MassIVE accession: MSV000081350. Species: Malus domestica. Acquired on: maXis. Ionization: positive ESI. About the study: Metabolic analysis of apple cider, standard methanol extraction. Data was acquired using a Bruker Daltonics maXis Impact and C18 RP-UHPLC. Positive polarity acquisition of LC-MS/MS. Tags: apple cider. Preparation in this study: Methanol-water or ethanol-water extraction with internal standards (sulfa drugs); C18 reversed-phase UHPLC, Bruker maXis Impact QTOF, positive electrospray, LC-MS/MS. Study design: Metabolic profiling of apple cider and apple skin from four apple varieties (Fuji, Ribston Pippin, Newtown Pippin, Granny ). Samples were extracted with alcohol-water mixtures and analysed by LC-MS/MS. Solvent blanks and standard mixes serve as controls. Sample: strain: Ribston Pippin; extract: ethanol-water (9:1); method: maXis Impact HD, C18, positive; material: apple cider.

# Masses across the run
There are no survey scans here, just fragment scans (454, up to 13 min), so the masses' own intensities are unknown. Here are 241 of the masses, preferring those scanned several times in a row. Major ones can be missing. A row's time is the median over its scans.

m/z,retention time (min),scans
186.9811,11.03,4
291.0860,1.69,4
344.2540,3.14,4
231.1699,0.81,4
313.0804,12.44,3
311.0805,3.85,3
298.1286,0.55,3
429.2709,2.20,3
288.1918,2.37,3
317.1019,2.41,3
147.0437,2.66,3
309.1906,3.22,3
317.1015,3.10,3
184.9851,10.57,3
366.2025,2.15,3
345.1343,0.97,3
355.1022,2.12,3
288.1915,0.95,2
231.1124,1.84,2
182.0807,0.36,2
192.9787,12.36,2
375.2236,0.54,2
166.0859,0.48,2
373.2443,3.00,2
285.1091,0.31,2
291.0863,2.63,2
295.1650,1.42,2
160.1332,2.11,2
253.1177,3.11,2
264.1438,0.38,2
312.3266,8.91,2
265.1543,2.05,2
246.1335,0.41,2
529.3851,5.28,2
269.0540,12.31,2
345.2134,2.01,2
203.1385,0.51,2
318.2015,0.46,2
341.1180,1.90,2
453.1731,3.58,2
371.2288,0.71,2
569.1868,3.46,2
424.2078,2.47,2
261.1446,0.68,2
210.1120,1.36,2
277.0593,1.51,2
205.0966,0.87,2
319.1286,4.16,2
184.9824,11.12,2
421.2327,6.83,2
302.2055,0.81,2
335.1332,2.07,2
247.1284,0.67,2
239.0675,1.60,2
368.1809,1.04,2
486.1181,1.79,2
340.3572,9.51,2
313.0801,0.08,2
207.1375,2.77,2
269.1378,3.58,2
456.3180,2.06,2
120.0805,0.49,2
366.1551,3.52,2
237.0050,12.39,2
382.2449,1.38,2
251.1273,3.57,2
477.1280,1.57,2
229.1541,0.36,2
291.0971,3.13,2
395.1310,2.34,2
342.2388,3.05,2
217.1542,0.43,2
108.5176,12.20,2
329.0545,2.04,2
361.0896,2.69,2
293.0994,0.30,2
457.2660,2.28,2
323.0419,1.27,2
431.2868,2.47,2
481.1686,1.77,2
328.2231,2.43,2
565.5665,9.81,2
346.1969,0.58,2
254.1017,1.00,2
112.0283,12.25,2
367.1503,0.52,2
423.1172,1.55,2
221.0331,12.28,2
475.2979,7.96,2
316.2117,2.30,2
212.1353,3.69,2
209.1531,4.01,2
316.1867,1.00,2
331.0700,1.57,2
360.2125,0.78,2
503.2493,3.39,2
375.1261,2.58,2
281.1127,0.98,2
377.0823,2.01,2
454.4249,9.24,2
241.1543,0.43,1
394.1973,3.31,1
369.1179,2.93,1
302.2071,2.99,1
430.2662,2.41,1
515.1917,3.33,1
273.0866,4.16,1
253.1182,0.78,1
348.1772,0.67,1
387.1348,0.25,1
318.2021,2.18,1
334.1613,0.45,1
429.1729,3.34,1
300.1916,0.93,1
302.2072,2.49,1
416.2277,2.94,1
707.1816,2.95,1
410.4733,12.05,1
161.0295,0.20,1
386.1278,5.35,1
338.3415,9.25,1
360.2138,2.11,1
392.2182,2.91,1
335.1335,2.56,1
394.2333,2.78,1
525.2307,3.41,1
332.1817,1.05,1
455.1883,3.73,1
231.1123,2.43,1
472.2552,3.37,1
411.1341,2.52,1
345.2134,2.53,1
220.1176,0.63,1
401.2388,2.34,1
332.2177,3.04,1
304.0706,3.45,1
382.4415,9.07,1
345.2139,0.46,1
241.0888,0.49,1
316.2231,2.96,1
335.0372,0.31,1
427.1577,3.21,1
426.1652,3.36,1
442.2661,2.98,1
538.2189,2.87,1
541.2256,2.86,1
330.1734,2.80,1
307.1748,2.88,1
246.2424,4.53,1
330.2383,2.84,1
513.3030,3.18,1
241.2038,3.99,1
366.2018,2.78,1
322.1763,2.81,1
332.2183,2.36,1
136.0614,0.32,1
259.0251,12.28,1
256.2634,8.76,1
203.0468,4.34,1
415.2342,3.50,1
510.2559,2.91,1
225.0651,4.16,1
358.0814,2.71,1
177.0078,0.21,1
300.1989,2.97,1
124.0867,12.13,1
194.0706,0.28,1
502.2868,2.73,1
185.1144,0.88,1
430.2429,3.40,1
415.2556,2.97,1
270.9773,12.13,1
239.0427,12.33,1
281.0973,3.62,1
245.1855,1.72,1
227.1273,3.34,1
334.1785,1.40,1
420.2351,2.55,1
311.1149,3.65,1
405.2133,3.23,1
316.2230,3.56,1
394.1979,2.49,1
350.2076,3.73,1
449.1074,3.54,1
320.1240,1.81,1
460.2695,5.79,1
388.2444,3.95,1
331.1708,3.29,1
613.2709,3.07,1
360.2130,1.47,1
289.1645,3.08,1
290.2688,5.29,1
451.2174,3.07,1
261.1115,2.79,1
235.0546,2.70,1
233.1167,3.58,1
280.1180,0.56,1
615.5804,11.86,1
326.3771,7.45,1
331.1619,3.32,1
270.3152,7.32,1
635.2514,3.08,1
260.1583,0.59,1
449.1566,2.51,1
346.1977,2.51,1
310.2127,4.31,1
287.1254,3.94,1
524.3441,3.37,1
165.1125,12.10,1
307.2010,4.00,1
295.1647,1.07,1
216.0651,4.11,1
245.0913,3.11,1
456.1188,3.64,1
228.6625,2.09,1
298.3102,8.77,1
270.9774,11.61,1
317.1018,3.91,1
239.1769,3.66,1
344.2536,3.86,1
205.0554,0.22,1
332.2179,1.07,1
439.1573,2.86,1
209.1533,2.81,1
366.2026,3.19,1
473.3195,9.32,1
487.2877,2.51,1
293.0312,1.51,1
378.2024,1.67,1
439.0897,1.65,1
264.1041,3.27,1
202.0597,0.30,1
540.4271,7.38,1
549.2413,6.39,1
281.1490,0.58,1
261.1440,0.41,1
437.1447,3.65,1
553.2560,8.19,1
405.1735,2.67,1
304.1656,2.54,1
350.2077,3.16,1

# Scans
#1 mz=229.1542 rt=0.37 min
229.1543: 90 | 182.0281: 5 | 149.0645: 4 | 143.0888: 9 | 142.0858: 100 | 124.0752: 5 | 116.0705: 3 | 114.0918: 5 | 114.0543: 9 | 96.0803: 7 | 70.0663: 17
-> [M]+ of C11H21N2O3; best candidate, uncertain: Tmap, CC(C(=O)N1CCCC1C(=O)[O-])[N+](C)(C)C.
Peak formulas, by exact mass:
- 96.0803 = C6H10N+
- 114.0543 = C5H8NO2+
- 114.0918 = C6H12NO+
- 124.0752 = C7H10NO+
- 142.0858 = C7H12NO2+ (C4H9NO lost)
- 229.1543 = C11H21N2O3+ precursor
Structure candidates for C11H20N2O3 [M]+, most likely first:
- Tmap, CC(C(=O)N1CCCC1C(=O)[O-])[N+](C)(C)C (59%)
- not listed (41%)

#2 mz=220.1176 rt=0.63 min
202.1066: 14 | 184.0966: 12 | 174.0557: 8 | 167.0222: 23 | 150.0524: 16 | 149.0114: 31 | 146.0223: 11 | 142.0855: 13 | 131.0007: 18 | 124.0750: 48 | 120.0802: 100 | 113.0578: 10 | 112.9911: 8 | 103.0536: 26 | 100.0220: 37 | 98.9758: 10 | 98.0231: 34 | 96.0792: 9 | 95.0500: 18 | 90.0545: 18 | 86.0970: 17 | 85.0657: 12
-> Likely pantothenic acid, CC(C)(CO)C(O)C(=O)NCCC(=O)O (C9H17NO5, [M+H]+).
Peak formulas, by exact mass:
- 86.0970 = C5H12N+
- 90.0545 = C3H8NO2+
- 98.0231 = C4H4NO2+
- 103.0536 = C8H7+
- 120.0802 = C8H10N+
- 124.0750 = C7H10NO+
- 142.0855 = C7H12NO2+ (C2H6O3 lost)
- 184.0966 = C9H14NO3+ (2 H2O lost)
- 202.1066 = C9H16NO4+ (H2O lost)
Structure candidates for C9H17NO5 [M+H]+, most likely first:
- pantothenic acid, CC(C)(CO)C(O)C(=O)NCCC(=O)O (82%)
- not listed (18%)

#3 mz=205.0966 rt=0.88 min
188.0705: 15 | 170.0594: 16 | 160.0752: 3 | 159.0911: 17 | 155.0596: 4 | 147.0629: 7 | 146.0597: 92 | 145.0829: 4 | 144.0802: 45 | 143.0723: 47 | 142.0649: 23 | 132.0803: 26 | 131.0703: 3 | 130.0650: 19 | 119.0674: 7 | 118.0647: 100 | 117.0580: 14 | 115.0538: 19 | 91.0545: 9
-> Putatively Tryptophan (C11H12N2O2, [M+H]+): NC(Cc1c[nH]c2ccccc12)C(=O)O.
Peak formulas, by exact mass:
- 91.0545 = C7H7+
- 115.0538 = C9H7+ (C2H6N2O2 lost)
- 117.0580 = C8H7N+•
- 118.0647 = C8H8N+ from *c1c[nH]c2ccccc12
- 130.0650 = C9H8N+ indolylmethyl (quinolinium)
- 132.0803 = C9H10N+ from *Cc1c[nH]c2ccccc12
- 142.0649 = C10H8N+ (CH5NO2 lost)
- 143.0723 = C10H9N+•
- 144.0802 = C10H10N+ (CH3NO2 lost)
- 146.0597 = C9H8NO+ (C2H5NO lost)
- 159.0911 = C10H11N2+ tryptophan immonium
- 170.0594 = C11H8NO+ (H2O + NH3 lost)
- 188.0705 = C11H10NO2+ (NH3 lost)

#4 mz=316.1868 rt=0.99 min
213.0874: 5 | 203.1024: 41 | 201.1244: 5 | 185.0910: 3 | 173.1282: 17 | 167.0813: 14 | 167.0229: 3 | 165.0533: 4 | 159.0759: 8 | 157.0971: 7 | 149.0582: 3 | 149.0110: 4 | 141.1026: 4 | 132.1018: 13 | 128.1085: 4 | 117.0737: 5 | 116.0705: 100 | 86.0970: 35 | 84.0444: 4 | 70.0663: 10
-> [M+H]+ of C14H25N3O5; a weak lead is Leu-Ser-Pro, CC(C)CC(N)C(=O)NC(CO)C(=O)N1CCCC1C(=O)O or something close to it.
Peak formulas, by exact mass:
- 86.0970 = C5H12N+
- 116.0705 = C5H10NO2+
- 132.1018 = C6H14NO2+
- 157.0971 = C7H13N2O2+
- 159.0759 = C6H11N2O3+
- 167.0813 = C8H11N2O2+
- 173.1282 = C8H17N2O2+
- 203.1024 = C8H15N2O4+
- 213.0874 = C9H13N2O4+
Structure candidates for C14H25N3O5 [M+H]+, most likely first:
- Leu-Ser-Pro, CC(C)CC(N)C(=O)NC(CO)C(=O)N1CCCC1C(=O)O (24%)
- Ile-Ser-Pro, CCC(C)C(N)C(=O)NC(CO)C(=O)N1CCCC1C(=O)O (9%)
- not listed (67%)

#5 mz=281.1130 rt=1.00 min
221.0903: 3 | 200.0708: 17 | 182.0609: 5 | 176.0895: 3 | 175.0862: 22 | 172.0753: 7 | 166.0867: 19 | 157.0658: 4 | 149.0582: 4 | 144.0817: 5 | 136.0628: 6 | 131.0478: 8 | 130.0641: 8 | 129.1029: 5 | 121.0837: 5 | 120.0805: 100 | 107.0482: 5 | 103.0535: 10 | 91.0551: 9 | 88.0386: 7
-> Level 3: C13H16N2O5 | [M+H]+ | Asp-Phe or isomer | NC(CC(=O)O)C(O)=NC(Cc1ccccc1)C(=O)O.
Peak formulas, by exact mass:
- 88.0386 = C3H6NO2+
- 103.0535 = C8H7+
- 107.0482 = C7H7O+
- 120.0805 = C8H10N+
- 130.0641 = C9H8N+
- 166.0867 = C9H12NO2+
- 172.0753 = C11H10NO+
- 175.0862 = C10H11N2O+
- 200.0708 = C12H10NO2+

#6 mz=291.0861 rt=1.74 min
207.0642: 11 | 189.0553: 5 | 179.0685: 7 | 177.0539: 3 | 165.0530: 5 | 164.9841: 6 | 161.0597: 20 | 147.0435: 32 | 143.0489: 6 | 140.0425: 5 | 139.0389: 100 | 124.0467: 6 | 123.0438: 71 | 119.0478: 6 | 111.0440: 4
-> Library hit: epicatechin; C15H14O6; [M+H]+; c1(C2Oc3cc(O)cc(O)c3CC2O)ccc(O)c(O)c1. Could also be 3`,4,4`,5,7-Pentahydroxyflavan (Oc1cc(O)c2c(c1)OC(c1ccc(O)c(O)c1)CC2O).
Peak formulas, by exact mass:
- 111.0440 = C6H7O2+
- 123.0438 = C7H7O2+
- 139.0389 = C7H7O3+
- 143.0489 = C10H7O+
- 147.0435 = C9H7O2+
- 161.0597 = C10H9O2+
- 177.0539 = C10H9O3+
- 207.0642 = C11H11O4+ (C4H4O2 lost)

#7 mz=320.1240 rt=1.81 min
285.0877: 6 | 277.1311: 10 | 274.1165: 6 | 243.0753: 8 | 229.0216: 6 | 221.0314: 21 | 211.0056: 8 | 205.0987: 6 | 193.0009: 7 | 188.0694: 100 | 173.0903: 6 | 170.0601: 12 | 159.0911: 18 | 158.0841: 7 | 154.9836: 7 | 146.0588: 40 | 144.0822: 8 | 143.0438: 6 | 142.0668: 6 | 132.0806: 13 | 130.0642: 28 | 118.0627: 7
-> [M+H]+ of C15H17N3O5; a weak lead is aspartyltryptophan, NC(CC(=O)O)C(=O)NC(Cc1c[nH]c2ccccc12)C(=O)O or something close to it. Class: Carboxylic acids and derivatives.
Peak formulas, by exact mass:
- 130.0642 = C9H8N+
- 132.0806 = C9H10N+
- 159.0911 = C10H11N2+
- 170.0601 = C11H8NO+
- 188.0694 = C11H10NO2+
- 221.0314 = C10H7NO5+•
- 243.0753 = C13H11N2O3+ (C2H7NO2 lost)
- 285.0877 = C15H13N2O4+ (H2O + NH3 lost)

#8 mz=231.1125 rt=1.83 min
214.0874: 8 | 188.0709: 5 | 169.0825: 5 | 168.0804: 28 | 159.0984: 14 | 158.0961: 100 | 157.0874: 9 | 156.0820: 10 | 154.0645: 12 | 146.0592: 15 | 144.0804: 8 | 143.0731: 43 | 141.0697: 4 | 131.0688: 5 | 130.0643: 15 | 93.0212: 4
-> [M+H]+, C13H14N2O2, CC1NC(C(=O)O)Cc2c1[nH]c1ccccc21, Tetrahydroharman-3-carboxylic acid [level 2].
Peak formulas, by exact mass:
- 130.0643 = C9H8N+ indolylmethyl (quinolinium)
- 143.0731 = C10H9N+•
- 144.0804 = C10H10N+ (C3H5NO2 lost)
- 146.0592 = C9H8NO+ (C4H7NO lost)
- 154.0645 = C11H8N+ (C2H7NO2 lost)
- 158.0961 = C11H12N+ (C2H3NO2 lost)
- 168.0804 = C12H10N+ (CH5NO2 lost)
- 188.0709 = C11H10NO2+ (C2H5N lost)

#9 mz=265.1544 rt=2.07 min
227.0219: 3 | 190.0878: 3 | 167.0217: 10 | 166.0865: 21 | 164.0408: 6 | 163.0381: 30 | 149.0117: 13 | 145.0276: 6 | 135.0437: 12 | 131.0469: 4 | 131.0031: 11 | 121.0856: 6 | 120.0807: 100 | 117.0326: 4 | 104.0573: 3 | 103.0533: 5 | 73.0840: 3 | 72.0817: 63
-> [M+H]+ of C14H20N2O3; a weak lead is Valylphenylalanine, CC(C)C(N)C(=O)NC(Cc1ccccc1)C(=O)O or something close to it.
Peak formulas, by exact mass:
- 103.0533 = C8H7+
- 120.0807 = C8H10N+
- 135.0437 = C8H7O2+
- 145.0276 = C9H5O2+
- 163.0381 = C9H7O3+
- 166.0865 = C9H12NO2+ (C5H9NO lost)

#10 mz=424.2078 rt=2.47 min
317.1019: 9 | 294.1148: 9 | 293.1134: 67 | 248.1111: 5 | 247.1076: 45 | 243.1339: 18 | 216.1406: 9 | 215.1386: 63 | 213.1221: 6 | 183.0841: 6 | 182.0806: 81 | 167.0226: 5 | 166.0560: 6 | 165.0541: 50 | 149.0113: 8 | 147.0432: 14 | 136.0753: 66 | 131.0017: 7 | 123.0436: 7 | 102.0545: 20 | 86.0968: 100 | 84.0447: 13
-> [M+H]+ of C20H29N3O7; a weak lead is Ile-Glu-Tyr, CCC(C)C(N)C(=O)NC(CCC(=O)O)C(=O)NC(Cc1ccc(O)cc1)C(=O)O or something close to it.
Peak formulas, by exact mass:
- 84.0447 = C4H6NO+
- 86.0968 = C5H12N+
- 102.0545 = C4H8NO2+
- 123.0436 = C7H7O2+
- 136.0753 = C8H10NO+
- 147.0432 = C9H7O2+
- 165.0541 = C9H9O3+
- 182.0806 = C9H12NO3+
- 213.1221 = C10H17N2O3+
- 215.1386 = C10H19N2O3+
- 243.1339 = C11H19N2O4+
- 247.1076 = C13H15N2O3+
- 293.1134 = C14H17N2O5+
- 317.1019 = C17H17O6+
Structure candidates for C20H29N3O7 [M+H]+, most likely first:
- Ile-Glu-Tyr, CCC(C)C(N)C(=O)NC(CCC(=O)O)C(=O)NC(Cc1ccc(O)cc1)C(=O)O (19%)
- Leu-Glu-Tyr, CC(C)CC(N)C(=O)NC(CCC(=O)O)C(=O)NC(Cc1ccc(O)cc1)C(=O)O (6%)
- not listed (75%)

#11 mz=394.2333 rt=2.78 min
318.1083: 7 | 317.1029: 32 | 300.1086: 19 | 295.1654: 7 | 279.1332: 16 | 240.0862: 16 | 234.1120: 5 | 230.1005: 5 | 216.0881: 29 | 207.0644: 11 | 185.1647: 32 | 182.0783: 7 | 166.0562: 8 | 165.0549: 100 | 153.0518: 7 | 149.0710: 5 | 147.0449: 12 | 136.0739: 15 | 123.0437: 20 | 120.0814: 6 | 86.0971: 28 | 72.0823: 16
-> [M+H]+ of C20H31N3O5; a weak lead is Val-Ile-Tyr, CCC(C)C(NC(=O)C(N)C(C)C)C(=O)NC(Cc1ccc(O)cc1)C(=O)O or something close to it.
Peak formulas, by exact mass:
- 86.0971 = C5H12N+
- 120.0814 = C8H10N+
- 123.0437 = C7H7O2+
- 149.0710 = C8H9N2O+
- 165.0549 = C9H9O3+
- 185.1647 = C10H21N2O+
- 207.0644 = C11H11O4+
- 216.0881 = C12H12N2O2+•
- 234.1120 = C13H16NO3+
- 240.0862 = C11H14NO5+
- 279.1332 = C14H19N2O4+
- 295.1654 = C15H23N2O4+ (C5H9NO lost)

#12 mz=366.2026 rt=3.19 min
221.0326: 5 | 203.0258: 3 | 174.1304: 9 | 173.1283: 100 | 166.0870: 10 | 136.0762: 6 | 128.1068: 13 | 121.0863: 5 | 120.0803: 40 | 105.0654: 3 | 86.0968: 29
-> [M+H]+ of C18H27N3O5; a weak lead is Ser-Leu-Phe, CC(C)CC(NC(=O)C(N)CO)C(=O)NC(Cc1ccccc1)C(=O)O or something close to it.
Peak formulas, by exact mass:
- 86.0968 = C5H12N+
- 120.0803 = C8H10N+
- 128.1068 = C7H14NO+
- 136.0762 = C8H10NO+
- 166.0870 = C9H12NO2+
- 173.1283 = C8H17N2O2+
Structure candidates for C18H27N3O5 [M+H]+, most likely first:
- Ser-Leu-Phe, CC(C)CC(NC(=O)C(N)CO)C(=O)NC(Cc1ccccc1)C(=O)O (26%)
- Ser-Ile-Phe, CCC(C)C(NC(=O)C(N)CO)C(=O)NC(Cc1ccccc1)C(=O)O (7%)
- not listed (67%)

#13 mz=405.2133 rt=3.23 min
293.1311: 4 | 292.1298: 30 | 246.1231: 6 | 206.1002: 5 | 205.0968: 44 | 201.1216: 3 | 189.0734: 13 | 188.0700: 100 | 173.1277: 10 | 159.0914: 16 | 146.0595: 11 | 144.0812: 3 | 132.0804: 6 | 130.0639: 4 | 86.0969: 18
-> [M+H]+ of C20H28N4O5; a weak lead is CCC(C)C(N)C(=O)NC(CO)C(=O)NC(Cc1c[nH]c2ccccc12)C(=O)O or something close to it. Class: Polypeptides.
Peak formulas, by exact mass:
- 86.0969 = C5H12N+
- 132.0804 = C9H10N+
- 146.0595 = C9H8NO+
- 159.0914 = C10H11N2+
- 173.1277 = C8H17N2O2+
- 188.0700 = C11H10NO2+
- 205.0968 = C11H13N2O2+
- 246.1231 = C13H16N3O2+
Structure candidates for C20H28N4O5 [M+H]+, most likely first:
- CCC(C)C(N)C(=O)NC(CO)C(=O)NC(Cc1c[nH]c2ccccc12)C(=O)O (7%)
- CC(C)CC(N)C(=O)NC(CO)C(=O)NC(Cc1c[nH]c2ccccc12)C(=O)O (5%)
- not listed (88%)

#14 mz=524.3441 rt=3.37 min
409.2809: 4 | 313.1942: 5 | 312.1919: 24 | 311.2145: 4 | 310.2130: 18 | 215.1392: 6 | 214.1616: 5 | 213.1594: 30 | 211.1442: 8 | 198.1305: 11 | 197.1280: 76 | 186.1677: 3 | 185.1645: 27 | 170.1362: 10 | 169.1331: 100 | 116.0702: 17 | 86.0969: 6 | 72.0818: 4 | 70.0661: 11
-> [M+H]+ of C26H45N5O6; a weak lead is CC(C)CC(NC(=O)C(N)C(C)C)C(=O)N1CCCC1C(=O)NC(C(=O)N1CCCC1C(=O)O)C(C)C or something close to it.
Peak formulas, by exact mass:
- 86.0969 = C5H12N+
- 116.0702 = C5H10NO2+
- 169.1331 = C9H17N2O+
- 185.1645 = C10H21N2O+
- 197.1280 = C10H17N2O2+
- 211.1442 = C11H19N2O2+
- 213.1594 = C11H21N2O2+
- 215.1392 = C10H19N2O3+
- 310.2130 = C16H28N3O3+
- 312.1919 = C15H26N3O4+
- 409.2809 = C21H37N4O4+

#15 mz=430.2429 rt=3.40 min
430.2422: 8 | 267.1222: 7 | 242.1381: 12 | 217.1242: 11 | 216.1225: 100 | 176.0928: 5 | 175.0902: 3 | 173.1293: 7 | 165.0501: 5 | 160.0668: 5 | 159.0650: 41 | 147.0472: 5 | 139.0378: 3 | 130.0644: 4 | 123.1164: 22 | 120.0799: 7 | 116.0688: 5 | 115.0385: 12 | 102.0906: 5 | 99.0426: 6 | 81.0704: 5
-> Likely COC(=O)CCC(=O)OCCN1C(C)(C)CC(OC(=O)CCC(=O)OC)CC1(C)C (C21H35NO8, [M+H]+).
Peak formulas, by exact mass:
- 81.0704 = C6H9+
- 102.0906 = C5H12NO+
- 115.0385 = C5H7O3+ from *C(=O)CCC(=O)OC
- 120.0799 = C8H10N+
- 123.1164 = C9H15+
- 159.0650 = C7H11O4+ from *CCOC(=O)CCC(=O)OC
- 216.1225 = C10H18NO4+
- 242.1381 = C12H20NO4+
- 267.1222 = C14H19O5+
- 430.2422 = C21H36NO8+ precursor
Structure candidates for C21H35NO8 [M+H]+, most likely first:
- COC(=O)CCC(=O)OCCN1C(C)(C)CC(OC(=O)CCC(=O)OC)CC1(C)C (76%)
- not listed (24%)

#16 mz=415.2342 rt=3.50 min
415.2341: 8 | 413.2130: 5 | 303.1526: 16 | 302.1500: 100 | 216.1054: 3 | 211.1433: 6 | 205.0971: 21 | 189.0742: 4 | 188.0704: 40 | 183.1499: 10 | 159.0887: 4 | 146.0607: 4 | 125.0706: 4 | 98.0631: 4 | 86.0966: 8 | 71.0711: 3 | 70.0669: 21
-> [M+H]+ of C22H30N4O4; a weak lead is CCC(C)C(N)C(=O)N1CCCC1C(=O)NC(Cc1c[nH]c2ccccc12)C(=O)O or something close to it.
Peak formulas, by exact mass:
- 86.0966 = C5H12N+
- 183.1499 = C10H19N2O+
- 188.0704 = C11H10NO2+
- 205.0971 = C11H13N2O2+
- 211.1433 = C11H19N2O2+
- 302.1500 = C16H20N3O3+
- 415.2341 = C22H31N4O4+ precursor
Structure candidates for C22H30N4O4 [M+H]+, most likely first:
- CCC(C)C(N)C(=O)N1CCCC1C(=O)NC(Cc1c[nH]c2ccccc12)C(=O)O (24%)
- CC(C)CC(N)C(=O)N1CCCC1C(=O)NC(Cc1c[nH]c2ccccc12)C(=O)O (16%)
- not listed (60%)

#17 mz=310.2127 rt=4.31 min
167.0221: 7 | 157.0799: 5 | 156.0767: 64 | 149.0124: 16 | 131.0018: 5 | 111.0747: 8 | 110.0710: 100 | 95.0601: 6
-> [M+H]+ of C16H27N3O3; best candidate, uncertain: C10:0 N-Acyl Histidine, CCCCCCCCCC(=O)NC(Cc1cnc[nH]1)C(=O)O.
Peak formulas, by exact mass:
- 95.0601 = C5H7N2+
- 110.0710 = C5H8N3+
- 156.0767 = C6H10N3O2+
Structure candidates for C16H27N3O3 [M+H]+, most likely first:
- C10:0 N-Acyl Histidine, CCCCCCCCCC(=O)NC(Cc1cnc[nH]1)C(=O)O (59%)
- not listed (41%)

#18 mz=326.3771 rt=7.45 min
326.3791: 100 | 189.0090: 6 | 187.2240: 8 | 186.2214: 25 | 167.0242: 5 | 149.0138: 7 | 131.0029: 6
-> [M]+ of C22H48N; a weak lead is Didecyl-dimethylammonium, CCCCCCCCCC[N+](C)(C)CCCCCCCCCC or something close to it.

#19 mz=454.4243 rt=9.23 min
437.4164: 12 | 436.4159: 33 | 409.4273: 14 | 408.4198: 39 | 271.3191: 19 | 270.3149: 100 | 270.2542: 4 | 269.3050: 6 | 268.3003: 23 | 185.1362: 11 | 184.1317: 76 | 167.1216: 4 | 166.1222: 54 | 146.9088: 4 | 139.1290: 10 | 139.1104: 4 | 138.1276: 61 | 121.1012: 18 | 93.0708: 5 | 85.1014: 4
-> [M+H]+ of C28H55NO3; a weak lead is 10-(octadecylamino)-10-oxodecanoic acid, CCCCCCCCCCCCCCCCCCNC(=O)CCCCCCCCC(=O)O or something close to it.
Peak formulas, by exact mass:
- 85.1014 = C6H13+
- 121.1012 = C9H13+
- 138.1276 = C9H16N+
- 166.1222 = C10H16NO+
- 268.3003 = C18H38N+
- 270.3149 = C18H40N+
- 408.4198 = C27H54NO+ (CH2O2 lost)
- 436.4159 = C28H54NO2+ (H2O lost)

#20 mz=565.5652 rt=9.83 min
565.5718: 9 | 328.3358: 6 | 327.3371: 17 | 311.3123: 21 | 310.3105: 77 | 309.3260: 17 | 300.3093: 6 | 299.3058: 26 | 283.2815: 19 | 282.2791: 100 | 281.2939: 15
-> Likely N-[2-(hexadecanoylamino)ethyl]octadecanamide, CCCCCCCCCCCCCCCCCC(=O)NCCNC(=O)CCCCCCCCCCCCCCC or a close isomer (C36H72N2O2, [M+H]+). Class: Fatty Acyls.
Peak formulas, by exact mass:
- 281.2939 = C18H37N2+
- 282.2791 = C18H36NO+
- 299.3058 = C18H39N2O+
- 309.3260 = C20H41N2+
- 310.3105 = C20H40NO+
- 327.3371 = C20H43N2O+
- 565.5718 = C36H73N2O2+ precursor

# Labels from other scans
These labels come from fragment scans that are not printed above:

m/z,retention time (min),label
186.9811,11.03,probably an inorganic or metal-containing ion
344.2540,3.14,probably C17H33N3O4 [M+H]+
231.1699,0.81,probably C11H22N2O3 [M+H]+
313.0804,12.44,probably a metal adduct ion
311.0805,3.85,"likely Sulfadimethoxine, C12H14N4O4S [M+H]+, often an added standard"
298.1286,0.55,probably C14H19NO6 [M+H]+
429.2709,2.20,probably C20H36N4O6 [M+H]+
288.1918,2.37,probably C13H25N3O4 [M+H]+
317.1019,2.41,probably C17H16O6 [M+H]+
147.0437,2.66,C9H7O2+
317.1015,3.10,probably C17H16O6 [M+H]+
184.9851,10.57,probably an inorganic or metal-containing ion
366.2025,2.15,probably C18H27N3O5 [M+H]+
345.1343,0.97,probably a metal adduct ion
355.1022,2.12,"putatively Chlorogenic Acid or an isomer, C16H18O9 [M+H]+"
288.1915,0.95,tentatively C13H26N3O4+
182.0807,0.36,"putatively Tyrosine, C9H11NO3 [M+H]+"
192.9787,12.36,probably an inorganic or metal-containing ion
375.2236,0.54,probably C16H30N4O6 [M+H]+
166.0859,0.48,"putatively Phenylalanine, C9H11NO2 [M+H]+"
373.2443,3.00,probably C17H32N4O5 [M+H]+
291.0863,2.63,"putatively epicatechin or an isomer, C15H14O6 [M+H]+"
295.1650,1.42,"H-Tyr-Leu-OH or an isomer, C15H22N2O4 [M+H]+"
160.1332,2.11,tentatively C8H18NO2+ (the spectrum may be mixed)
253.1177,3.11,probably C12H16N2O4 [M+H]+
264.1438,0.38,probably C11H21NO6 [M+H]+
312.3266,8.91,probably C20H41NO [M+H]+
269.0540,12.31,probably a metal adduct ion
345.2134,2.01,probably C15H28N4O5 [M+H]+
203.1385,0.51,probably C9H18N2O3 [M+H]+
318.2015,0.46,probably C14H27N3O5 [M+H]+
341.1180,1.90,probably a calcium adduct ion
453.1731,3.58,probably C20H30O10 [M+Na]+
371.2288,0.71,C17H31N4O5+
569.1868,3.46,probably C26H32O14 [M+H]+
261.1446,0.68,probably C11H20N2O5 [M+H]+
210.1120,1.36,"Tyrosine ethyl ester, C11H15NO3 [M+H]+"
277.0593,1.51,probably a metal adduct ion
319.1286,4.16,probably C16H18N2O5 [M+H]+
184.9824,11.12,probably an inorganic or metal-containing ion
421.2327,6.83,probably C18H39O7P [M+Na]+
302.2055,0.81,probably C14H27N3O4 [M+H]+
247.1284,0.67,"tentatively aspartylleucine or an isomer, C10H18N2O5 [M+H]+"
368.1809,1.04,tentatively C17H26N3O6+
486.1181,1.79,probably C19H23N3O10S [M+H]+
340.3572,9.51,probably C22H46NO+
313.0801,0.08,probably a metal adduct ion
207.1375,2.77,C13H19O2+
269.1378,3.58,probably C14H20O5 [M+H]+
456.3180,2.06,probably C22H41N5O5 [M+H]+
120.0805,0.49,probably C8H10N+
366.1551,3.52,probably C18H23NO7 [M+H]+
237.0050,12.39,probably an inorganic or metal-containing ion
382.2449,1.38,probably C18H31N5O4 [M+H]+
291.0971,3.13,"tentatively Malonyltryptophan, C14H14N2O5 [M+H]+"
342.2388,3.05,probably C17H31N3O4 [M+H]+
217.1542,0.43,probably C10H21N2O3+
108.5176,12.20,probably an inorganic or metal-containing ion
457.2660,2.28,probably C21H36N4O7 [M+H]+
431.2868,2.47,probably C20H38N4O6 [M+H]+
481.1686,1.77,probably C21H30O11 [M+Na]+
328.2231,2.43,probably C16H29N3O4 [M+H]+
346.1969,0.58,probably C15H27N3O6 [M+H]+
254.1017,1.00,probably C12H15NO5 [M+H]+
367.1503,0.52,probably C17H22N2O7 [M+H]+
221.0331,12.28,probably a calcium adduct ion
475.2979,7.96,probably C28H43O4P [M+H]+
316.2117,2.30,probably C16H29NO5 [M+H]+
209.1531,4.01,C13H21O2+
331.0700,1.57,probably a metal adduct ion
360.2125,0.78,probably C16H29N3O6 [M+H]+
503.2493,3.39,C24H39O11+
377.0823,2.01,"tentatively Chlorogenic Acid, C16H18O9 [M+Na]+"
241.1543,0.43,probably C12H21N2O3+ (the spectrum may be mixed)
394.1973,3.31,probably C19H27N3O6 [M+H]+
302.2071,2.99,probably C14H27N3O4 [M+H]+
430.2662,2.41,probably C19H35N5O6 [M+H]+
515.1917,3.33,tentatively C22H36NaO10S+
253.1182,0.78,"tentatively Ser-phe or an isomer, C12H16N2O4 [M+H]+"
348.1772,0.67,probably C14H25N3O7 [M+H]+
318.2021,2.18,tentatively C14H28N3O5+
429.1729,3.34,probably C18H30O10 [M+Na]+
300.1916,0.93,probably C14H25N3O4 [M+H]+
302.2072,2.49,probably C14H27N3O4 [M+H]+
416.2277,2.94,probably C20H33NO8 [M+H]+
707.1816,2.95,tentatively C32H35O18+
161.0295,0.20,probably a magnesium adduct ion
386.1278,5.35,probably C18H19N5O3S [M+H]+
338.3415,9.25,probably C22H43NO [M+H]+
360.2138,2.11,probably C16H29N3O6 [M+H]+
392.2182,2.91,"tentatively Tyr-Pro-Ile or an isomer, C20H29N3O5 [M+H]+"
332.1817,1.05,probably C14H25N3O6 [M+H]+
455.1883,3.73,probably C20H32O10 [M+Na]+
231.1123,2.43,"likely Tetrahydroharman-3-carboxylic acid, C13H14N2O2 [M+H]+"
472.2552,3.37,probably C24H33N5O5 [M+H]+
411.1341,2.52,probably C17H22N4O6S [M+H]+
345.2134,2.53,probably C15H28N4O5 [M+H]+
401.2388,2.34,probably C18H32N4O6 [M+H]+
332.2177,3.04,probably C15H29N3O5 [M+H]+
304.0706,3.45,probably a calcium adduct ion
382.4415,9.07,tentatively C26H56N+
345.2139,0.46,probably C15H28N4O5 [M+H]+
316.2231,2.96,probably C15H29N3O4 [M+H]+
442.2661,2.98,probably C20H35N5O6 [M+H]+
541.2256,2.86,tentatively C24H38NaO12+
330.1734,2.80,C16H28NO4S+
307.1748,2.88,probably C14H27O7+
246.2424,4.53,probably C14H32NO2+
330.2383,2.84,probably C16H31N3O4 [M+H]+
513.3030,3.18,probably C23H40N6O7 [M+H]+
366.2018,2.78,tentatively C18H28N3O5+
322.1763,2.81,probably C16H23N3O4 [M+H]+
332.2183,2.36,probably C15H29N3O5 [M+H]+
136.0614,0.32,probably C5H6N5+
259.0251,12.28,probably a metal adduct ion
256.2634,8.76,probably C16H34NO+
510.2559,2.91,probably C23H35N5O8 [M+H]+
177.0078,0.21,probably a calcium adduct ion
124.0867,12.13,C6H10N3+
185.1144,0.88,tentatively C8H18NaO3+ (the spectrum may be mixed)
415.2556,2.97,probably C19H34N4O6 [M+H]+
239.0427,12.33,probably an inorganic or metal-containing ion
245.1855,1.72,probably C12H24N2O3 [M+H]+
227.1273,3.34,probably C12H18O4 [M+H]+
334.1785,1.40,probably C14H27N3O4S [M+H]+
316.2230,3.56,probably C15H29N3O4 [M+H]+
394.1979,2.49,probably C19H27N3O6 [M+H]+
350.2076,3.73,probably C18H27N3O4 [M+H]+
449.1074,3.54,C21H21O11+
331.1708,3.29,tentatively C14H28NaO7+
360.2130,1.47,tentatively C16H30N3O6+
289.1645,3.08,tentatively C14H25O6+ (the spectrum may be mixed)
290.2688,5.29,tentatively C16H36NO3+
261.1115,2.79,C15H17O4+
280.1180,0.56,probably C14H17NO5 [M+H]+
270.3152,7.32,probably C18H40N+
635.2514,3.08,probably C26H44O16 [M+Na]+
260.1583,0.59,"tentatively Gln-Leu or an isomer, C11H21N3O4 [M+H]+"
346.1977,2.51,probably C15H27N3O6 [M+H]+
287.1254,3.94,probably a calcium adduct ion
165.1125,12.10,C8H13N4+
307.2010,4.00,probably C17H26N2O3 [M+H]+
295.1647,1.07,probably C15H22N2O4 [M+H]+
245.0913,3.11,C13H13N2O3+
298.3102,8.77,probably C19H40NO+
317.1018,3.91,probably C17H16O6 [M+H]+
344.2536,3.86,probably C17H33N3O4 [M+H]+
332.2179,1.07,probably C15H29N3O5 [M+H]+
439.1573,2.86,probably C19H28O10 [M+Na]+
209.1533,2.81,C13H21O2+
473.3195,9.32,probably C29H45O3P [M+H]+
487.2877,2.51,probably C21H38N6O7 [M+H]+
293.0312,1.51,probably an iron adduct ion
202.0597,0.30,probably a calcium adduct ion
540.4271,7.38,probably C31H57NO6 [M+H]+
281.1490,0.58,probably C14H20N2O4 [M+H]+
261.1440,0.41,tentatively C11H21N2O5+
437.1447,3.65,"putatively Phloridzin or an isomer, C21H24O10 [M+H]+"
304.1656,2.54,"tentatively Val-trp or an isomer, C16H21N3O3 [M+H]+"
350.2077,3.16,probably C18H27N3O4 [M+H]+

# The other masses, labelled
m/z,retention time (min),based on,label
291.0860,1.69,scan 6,"putatively epicatechin or an isomer, C15H14O6 [M+H]+"
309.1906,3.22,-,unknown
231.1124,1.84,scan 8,"putatively Tetrahydroharman-3-carboxylic acid, C13H14N2O2 [M+H]+"
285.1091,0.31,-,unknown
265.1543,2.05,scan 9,"tentatively Valylphenylalanine or an isomer, C14H20N2O3 [M+H]+"
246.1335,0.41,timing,probably [M+H-H2O]+ of the molecule that gives 264.1438 (C11H21NO6)
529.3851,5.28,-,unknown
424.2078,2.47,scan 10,"tentatively Ile-Glu-Tyr or an isomer, C20H29N3O7 [M+H]+"
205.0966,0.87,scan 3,"putatively Tryptophan, C11H12N2O2 [M+H]+"
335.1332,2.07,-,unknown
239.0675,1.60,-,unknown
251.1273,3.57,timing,probably [M+H-H2O]+ of the molecule that gives 269.1378 (C14H20O5)
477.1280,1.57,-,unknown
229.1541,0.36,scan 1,"tentatively Tmap, C11H21N2O3 [M]+"
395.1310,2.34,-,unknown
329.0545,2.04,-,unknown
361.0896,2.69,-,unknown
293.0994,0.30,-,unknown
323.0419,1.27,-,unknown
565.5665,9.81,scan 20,"likely N-[2-(hexadecanoylamino)ethyl]octadecanamide or an isomer, C36H72N2O2 [M+H]+, usually a lab contaminant"
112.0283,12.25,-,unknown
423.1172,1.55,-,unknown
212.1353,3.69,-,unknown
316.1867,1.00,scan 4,"tentatively Leu-Ser-Pro or an isomer, C14H25N3O5 [M+H]+"
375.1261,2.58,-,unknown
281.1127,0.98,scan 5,"tentatively Asp-Phe or an isomer, C13H16N2O5 [M+H]+"
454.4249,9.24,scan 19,"tentatively 10-(octadecylamino)-10-oxodecanoic acid or an isomer, C28H55NO3 [M+H]+, usually a lab contaminant"
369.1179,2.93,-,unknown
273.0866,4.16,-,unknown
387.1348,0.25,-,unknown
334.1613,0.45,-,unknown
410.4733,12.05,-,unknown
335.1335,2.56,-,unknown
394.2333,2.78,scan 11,"tentatively Val-Ile-Tyr or an isomer, C20H31N3O5 [M+H]+"
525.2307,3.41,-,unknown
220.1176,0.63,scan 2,"likely pantothenic acid, C9H17NO5 [M+H]+"
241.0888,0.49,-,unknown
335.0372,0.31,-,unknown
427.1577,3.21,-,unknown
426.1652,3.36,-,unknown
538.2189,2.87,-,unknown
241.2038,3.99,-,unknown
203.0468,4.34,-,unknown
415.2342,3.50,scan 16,"tentatively CCC(C)C(N)C(=O)N1CCCC1C(=O)NC(Cc1c[nH]c2ccccc12)C(=O)O or an isomer, C22H30N4O4 [M+H]+"
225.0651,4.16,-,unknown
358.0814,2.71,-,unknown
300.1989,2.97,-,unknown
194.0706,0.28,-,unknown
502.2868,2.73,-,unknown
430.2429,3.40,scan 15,"likely COC(=O)CCC(=O)OCCN1C(C)(C)CC(OC(=O)CCC(=O)OC)CC1(C)C, C21H35NO8 [M+H]+, usually a lab contaminant"
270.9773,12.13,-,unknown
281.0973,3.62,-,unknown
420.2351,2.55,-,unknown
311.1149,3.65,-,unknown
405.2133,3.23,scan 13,"tentatively CCC(C)C(N)C(=O)NC(CO)C(=O)NC(Cc1c[nH]c2ccccc12)C(=O)O or an isomer, C20H28N4O5 [M+H]+"
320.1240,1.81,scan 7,"tentatively aspartyltryptophan or an isomer, C15H17N3O5 [M+H]+"
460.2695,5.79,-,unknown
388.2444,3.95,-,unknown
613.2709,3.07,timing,probably [M+H]+ of the molecule that gives 635.2514 (C26H44O16)
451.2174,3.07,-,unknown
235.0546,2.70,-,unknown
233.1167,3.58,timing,probably [M+H-2H2O]+ of the molecule that gives 269.1378 (C14H20O5)
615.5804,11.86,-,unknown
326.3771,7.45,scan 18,"tentatively Didecyl-dimethylammonium or an isomer, C22H48N [M]+, usually a lab contaminant"
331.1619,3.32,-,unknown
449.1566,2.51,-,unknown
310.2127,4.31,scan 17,"tentatively C10:0 N-Acyl Histidine, C16H27N3O3 [M+H]+"
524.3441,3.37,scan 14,"tentatively CC(C)CC(NC(=O)C(N)C(C)C)C(=O)N1CCCC1C(=O)NC(C(=O)N1CCCC1C(=O)O)C(C)C or an isomer, C26H45N5O6 [M+H]+"
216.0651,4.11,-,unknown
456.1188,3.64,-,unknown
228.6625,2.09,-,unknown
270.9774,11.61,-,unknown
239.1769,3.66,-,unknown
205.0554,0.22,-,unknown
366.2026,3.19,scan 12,"tentatively Ser-Leu-Phe or an isomer, C18H27N3O5 [M+H]+"
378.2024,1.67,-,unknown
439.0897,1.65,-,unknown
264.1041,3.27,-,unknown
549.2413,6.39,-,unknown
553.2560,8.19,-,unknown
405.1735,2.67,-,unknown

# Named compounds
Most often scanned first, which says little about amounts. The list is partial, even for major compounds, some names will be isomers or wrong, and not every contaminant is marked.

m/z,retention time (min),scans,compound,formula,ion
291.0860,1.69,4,putatively epicatechin or an isomer,C15H14O6,[M+H]+
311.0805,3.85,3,"likely Sulfadimethoxine, often an added standard",C12H14N4O4S,[M+H]+
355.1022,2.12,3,putatively Chlorogenic Acid or an isomer,C16H18O9,[M+H]+
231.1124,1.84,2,putatively Tetrahydroharman-3-carboxylic acid,C13H14N2O2,[M+H]+
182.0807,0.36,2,putatively Tyrosine,C9H11NO3,[M+H]+
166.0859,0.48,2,putatively Phenylalanine,C9H11NO2,[M+H]+
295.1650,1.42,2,H-Tyr-Leu-OH or an isomer,C15H22N2O4,[M+H]+
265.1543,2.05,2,tentatively Valylphenylalanine or an isomer,C14H20N2O3,[M+H]+
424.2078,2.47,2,tentatively Ile-Glu-Tyr or an isomer,C20H29N3O7,[M+H]+
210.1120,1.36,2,Tyrosine ethyl ester,C11H15NO3,[M+H]+
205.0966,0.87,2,putatively Tryptophan,C11H12N2O2,[M+H]+
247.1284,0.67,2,tentatively aspartylleucine or an isomer,C10H18N2O5,[M+H]+
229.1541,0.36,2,tentatively Tmap,C11H21N2O3,[M]+
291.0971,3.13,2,tentatively Malonyltryptophan,C14H14N2O5,[M+H]+
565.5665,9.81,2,"likely N-[2-(hexadecanoylamino)ethyl]octadecanamide or an isomer, usually a lab contaminant",C36H72N2O2,[M+H]+
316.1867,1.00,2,tentatively Leu-Ser-Pro or an isomer,C14H25N3O5,[M+H]+
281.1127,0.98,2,tentatively Asp-Phe or an isomer,C13H16N2O5,[M+H]+
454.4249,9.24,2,"tentatively 10-(octadecylamino)-10-oxodecanoic acid or an isomer, usually a lab contaminant",C28H55NO3,[M+H]+
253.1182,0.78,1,tentatively Ser-phe or an isomer,C12H16N2O4,[M+H]+
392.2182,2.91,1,tentatively Tyr-Pro-Ile or an isomer,C20H29N3O5,[M+H]+
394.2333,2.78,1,tentatively Val-Ile-Tyr or an isomer,C20H31N3O5,[M+H]+
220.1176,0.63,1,likely pantothenic acid,C9H17NO5,[M+H]+
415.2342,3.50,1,tentatively CCC(C)C(N)C(=O)N1CCCC1C(=O)NC(Cc1c[nH]c2ccccc12)C(=O)O or an isomer,C22H30N4O4,[M+H]+
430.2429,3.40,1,"likely COC(=O)CCC(=O)OCCN1C(C)(C)CC(OC(=O)CCC(=O)OC)CC1(C)C, usually a lab contaminant",C21H35NO8,[M+H]+
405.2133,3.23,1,tentatively CCC(C)C(N)C(=O)NC(CO)C(=O)NC(Cc1c[nH]c2ccccc12)C(=O)O or an isomer,C20H28N4O5,[M+H]+
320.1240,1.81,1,tentatively aspartyltryptophan or an isomer,C15H17N3O5,[M+H]+
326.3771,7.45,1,"tentatively Didecyl-dimethylammonium or an isomer, usually a lab contaminant",C22H48N,[M]+
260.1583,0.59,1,tentatively Gln-Leu or an isomer,C11H21N3O4,[M+H]+
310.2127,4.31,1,tentatively C10:0 N-Acyl Histidine,C16H27N3O3,[M+H]+
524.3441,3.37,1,tentatively CC(C)CC(NC(=O)C(N)C(C)C)C(=O)N1CCCC1C(=O)NC(C(=O)N1CCCC1C(=O)O)C(C)C or an isomer,C26H45N5O6,[M+H]+
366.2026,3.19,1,tentatively Ser-Leu-Phe or an isomer,C18H27N3O5,[M+H]+
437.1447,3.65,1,putatively Phloridzin or an isomer,C21H24O10,[M+H]+
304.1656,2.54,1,tentatively Val-trp or an isomer,C16H21N3O3,[M+H]+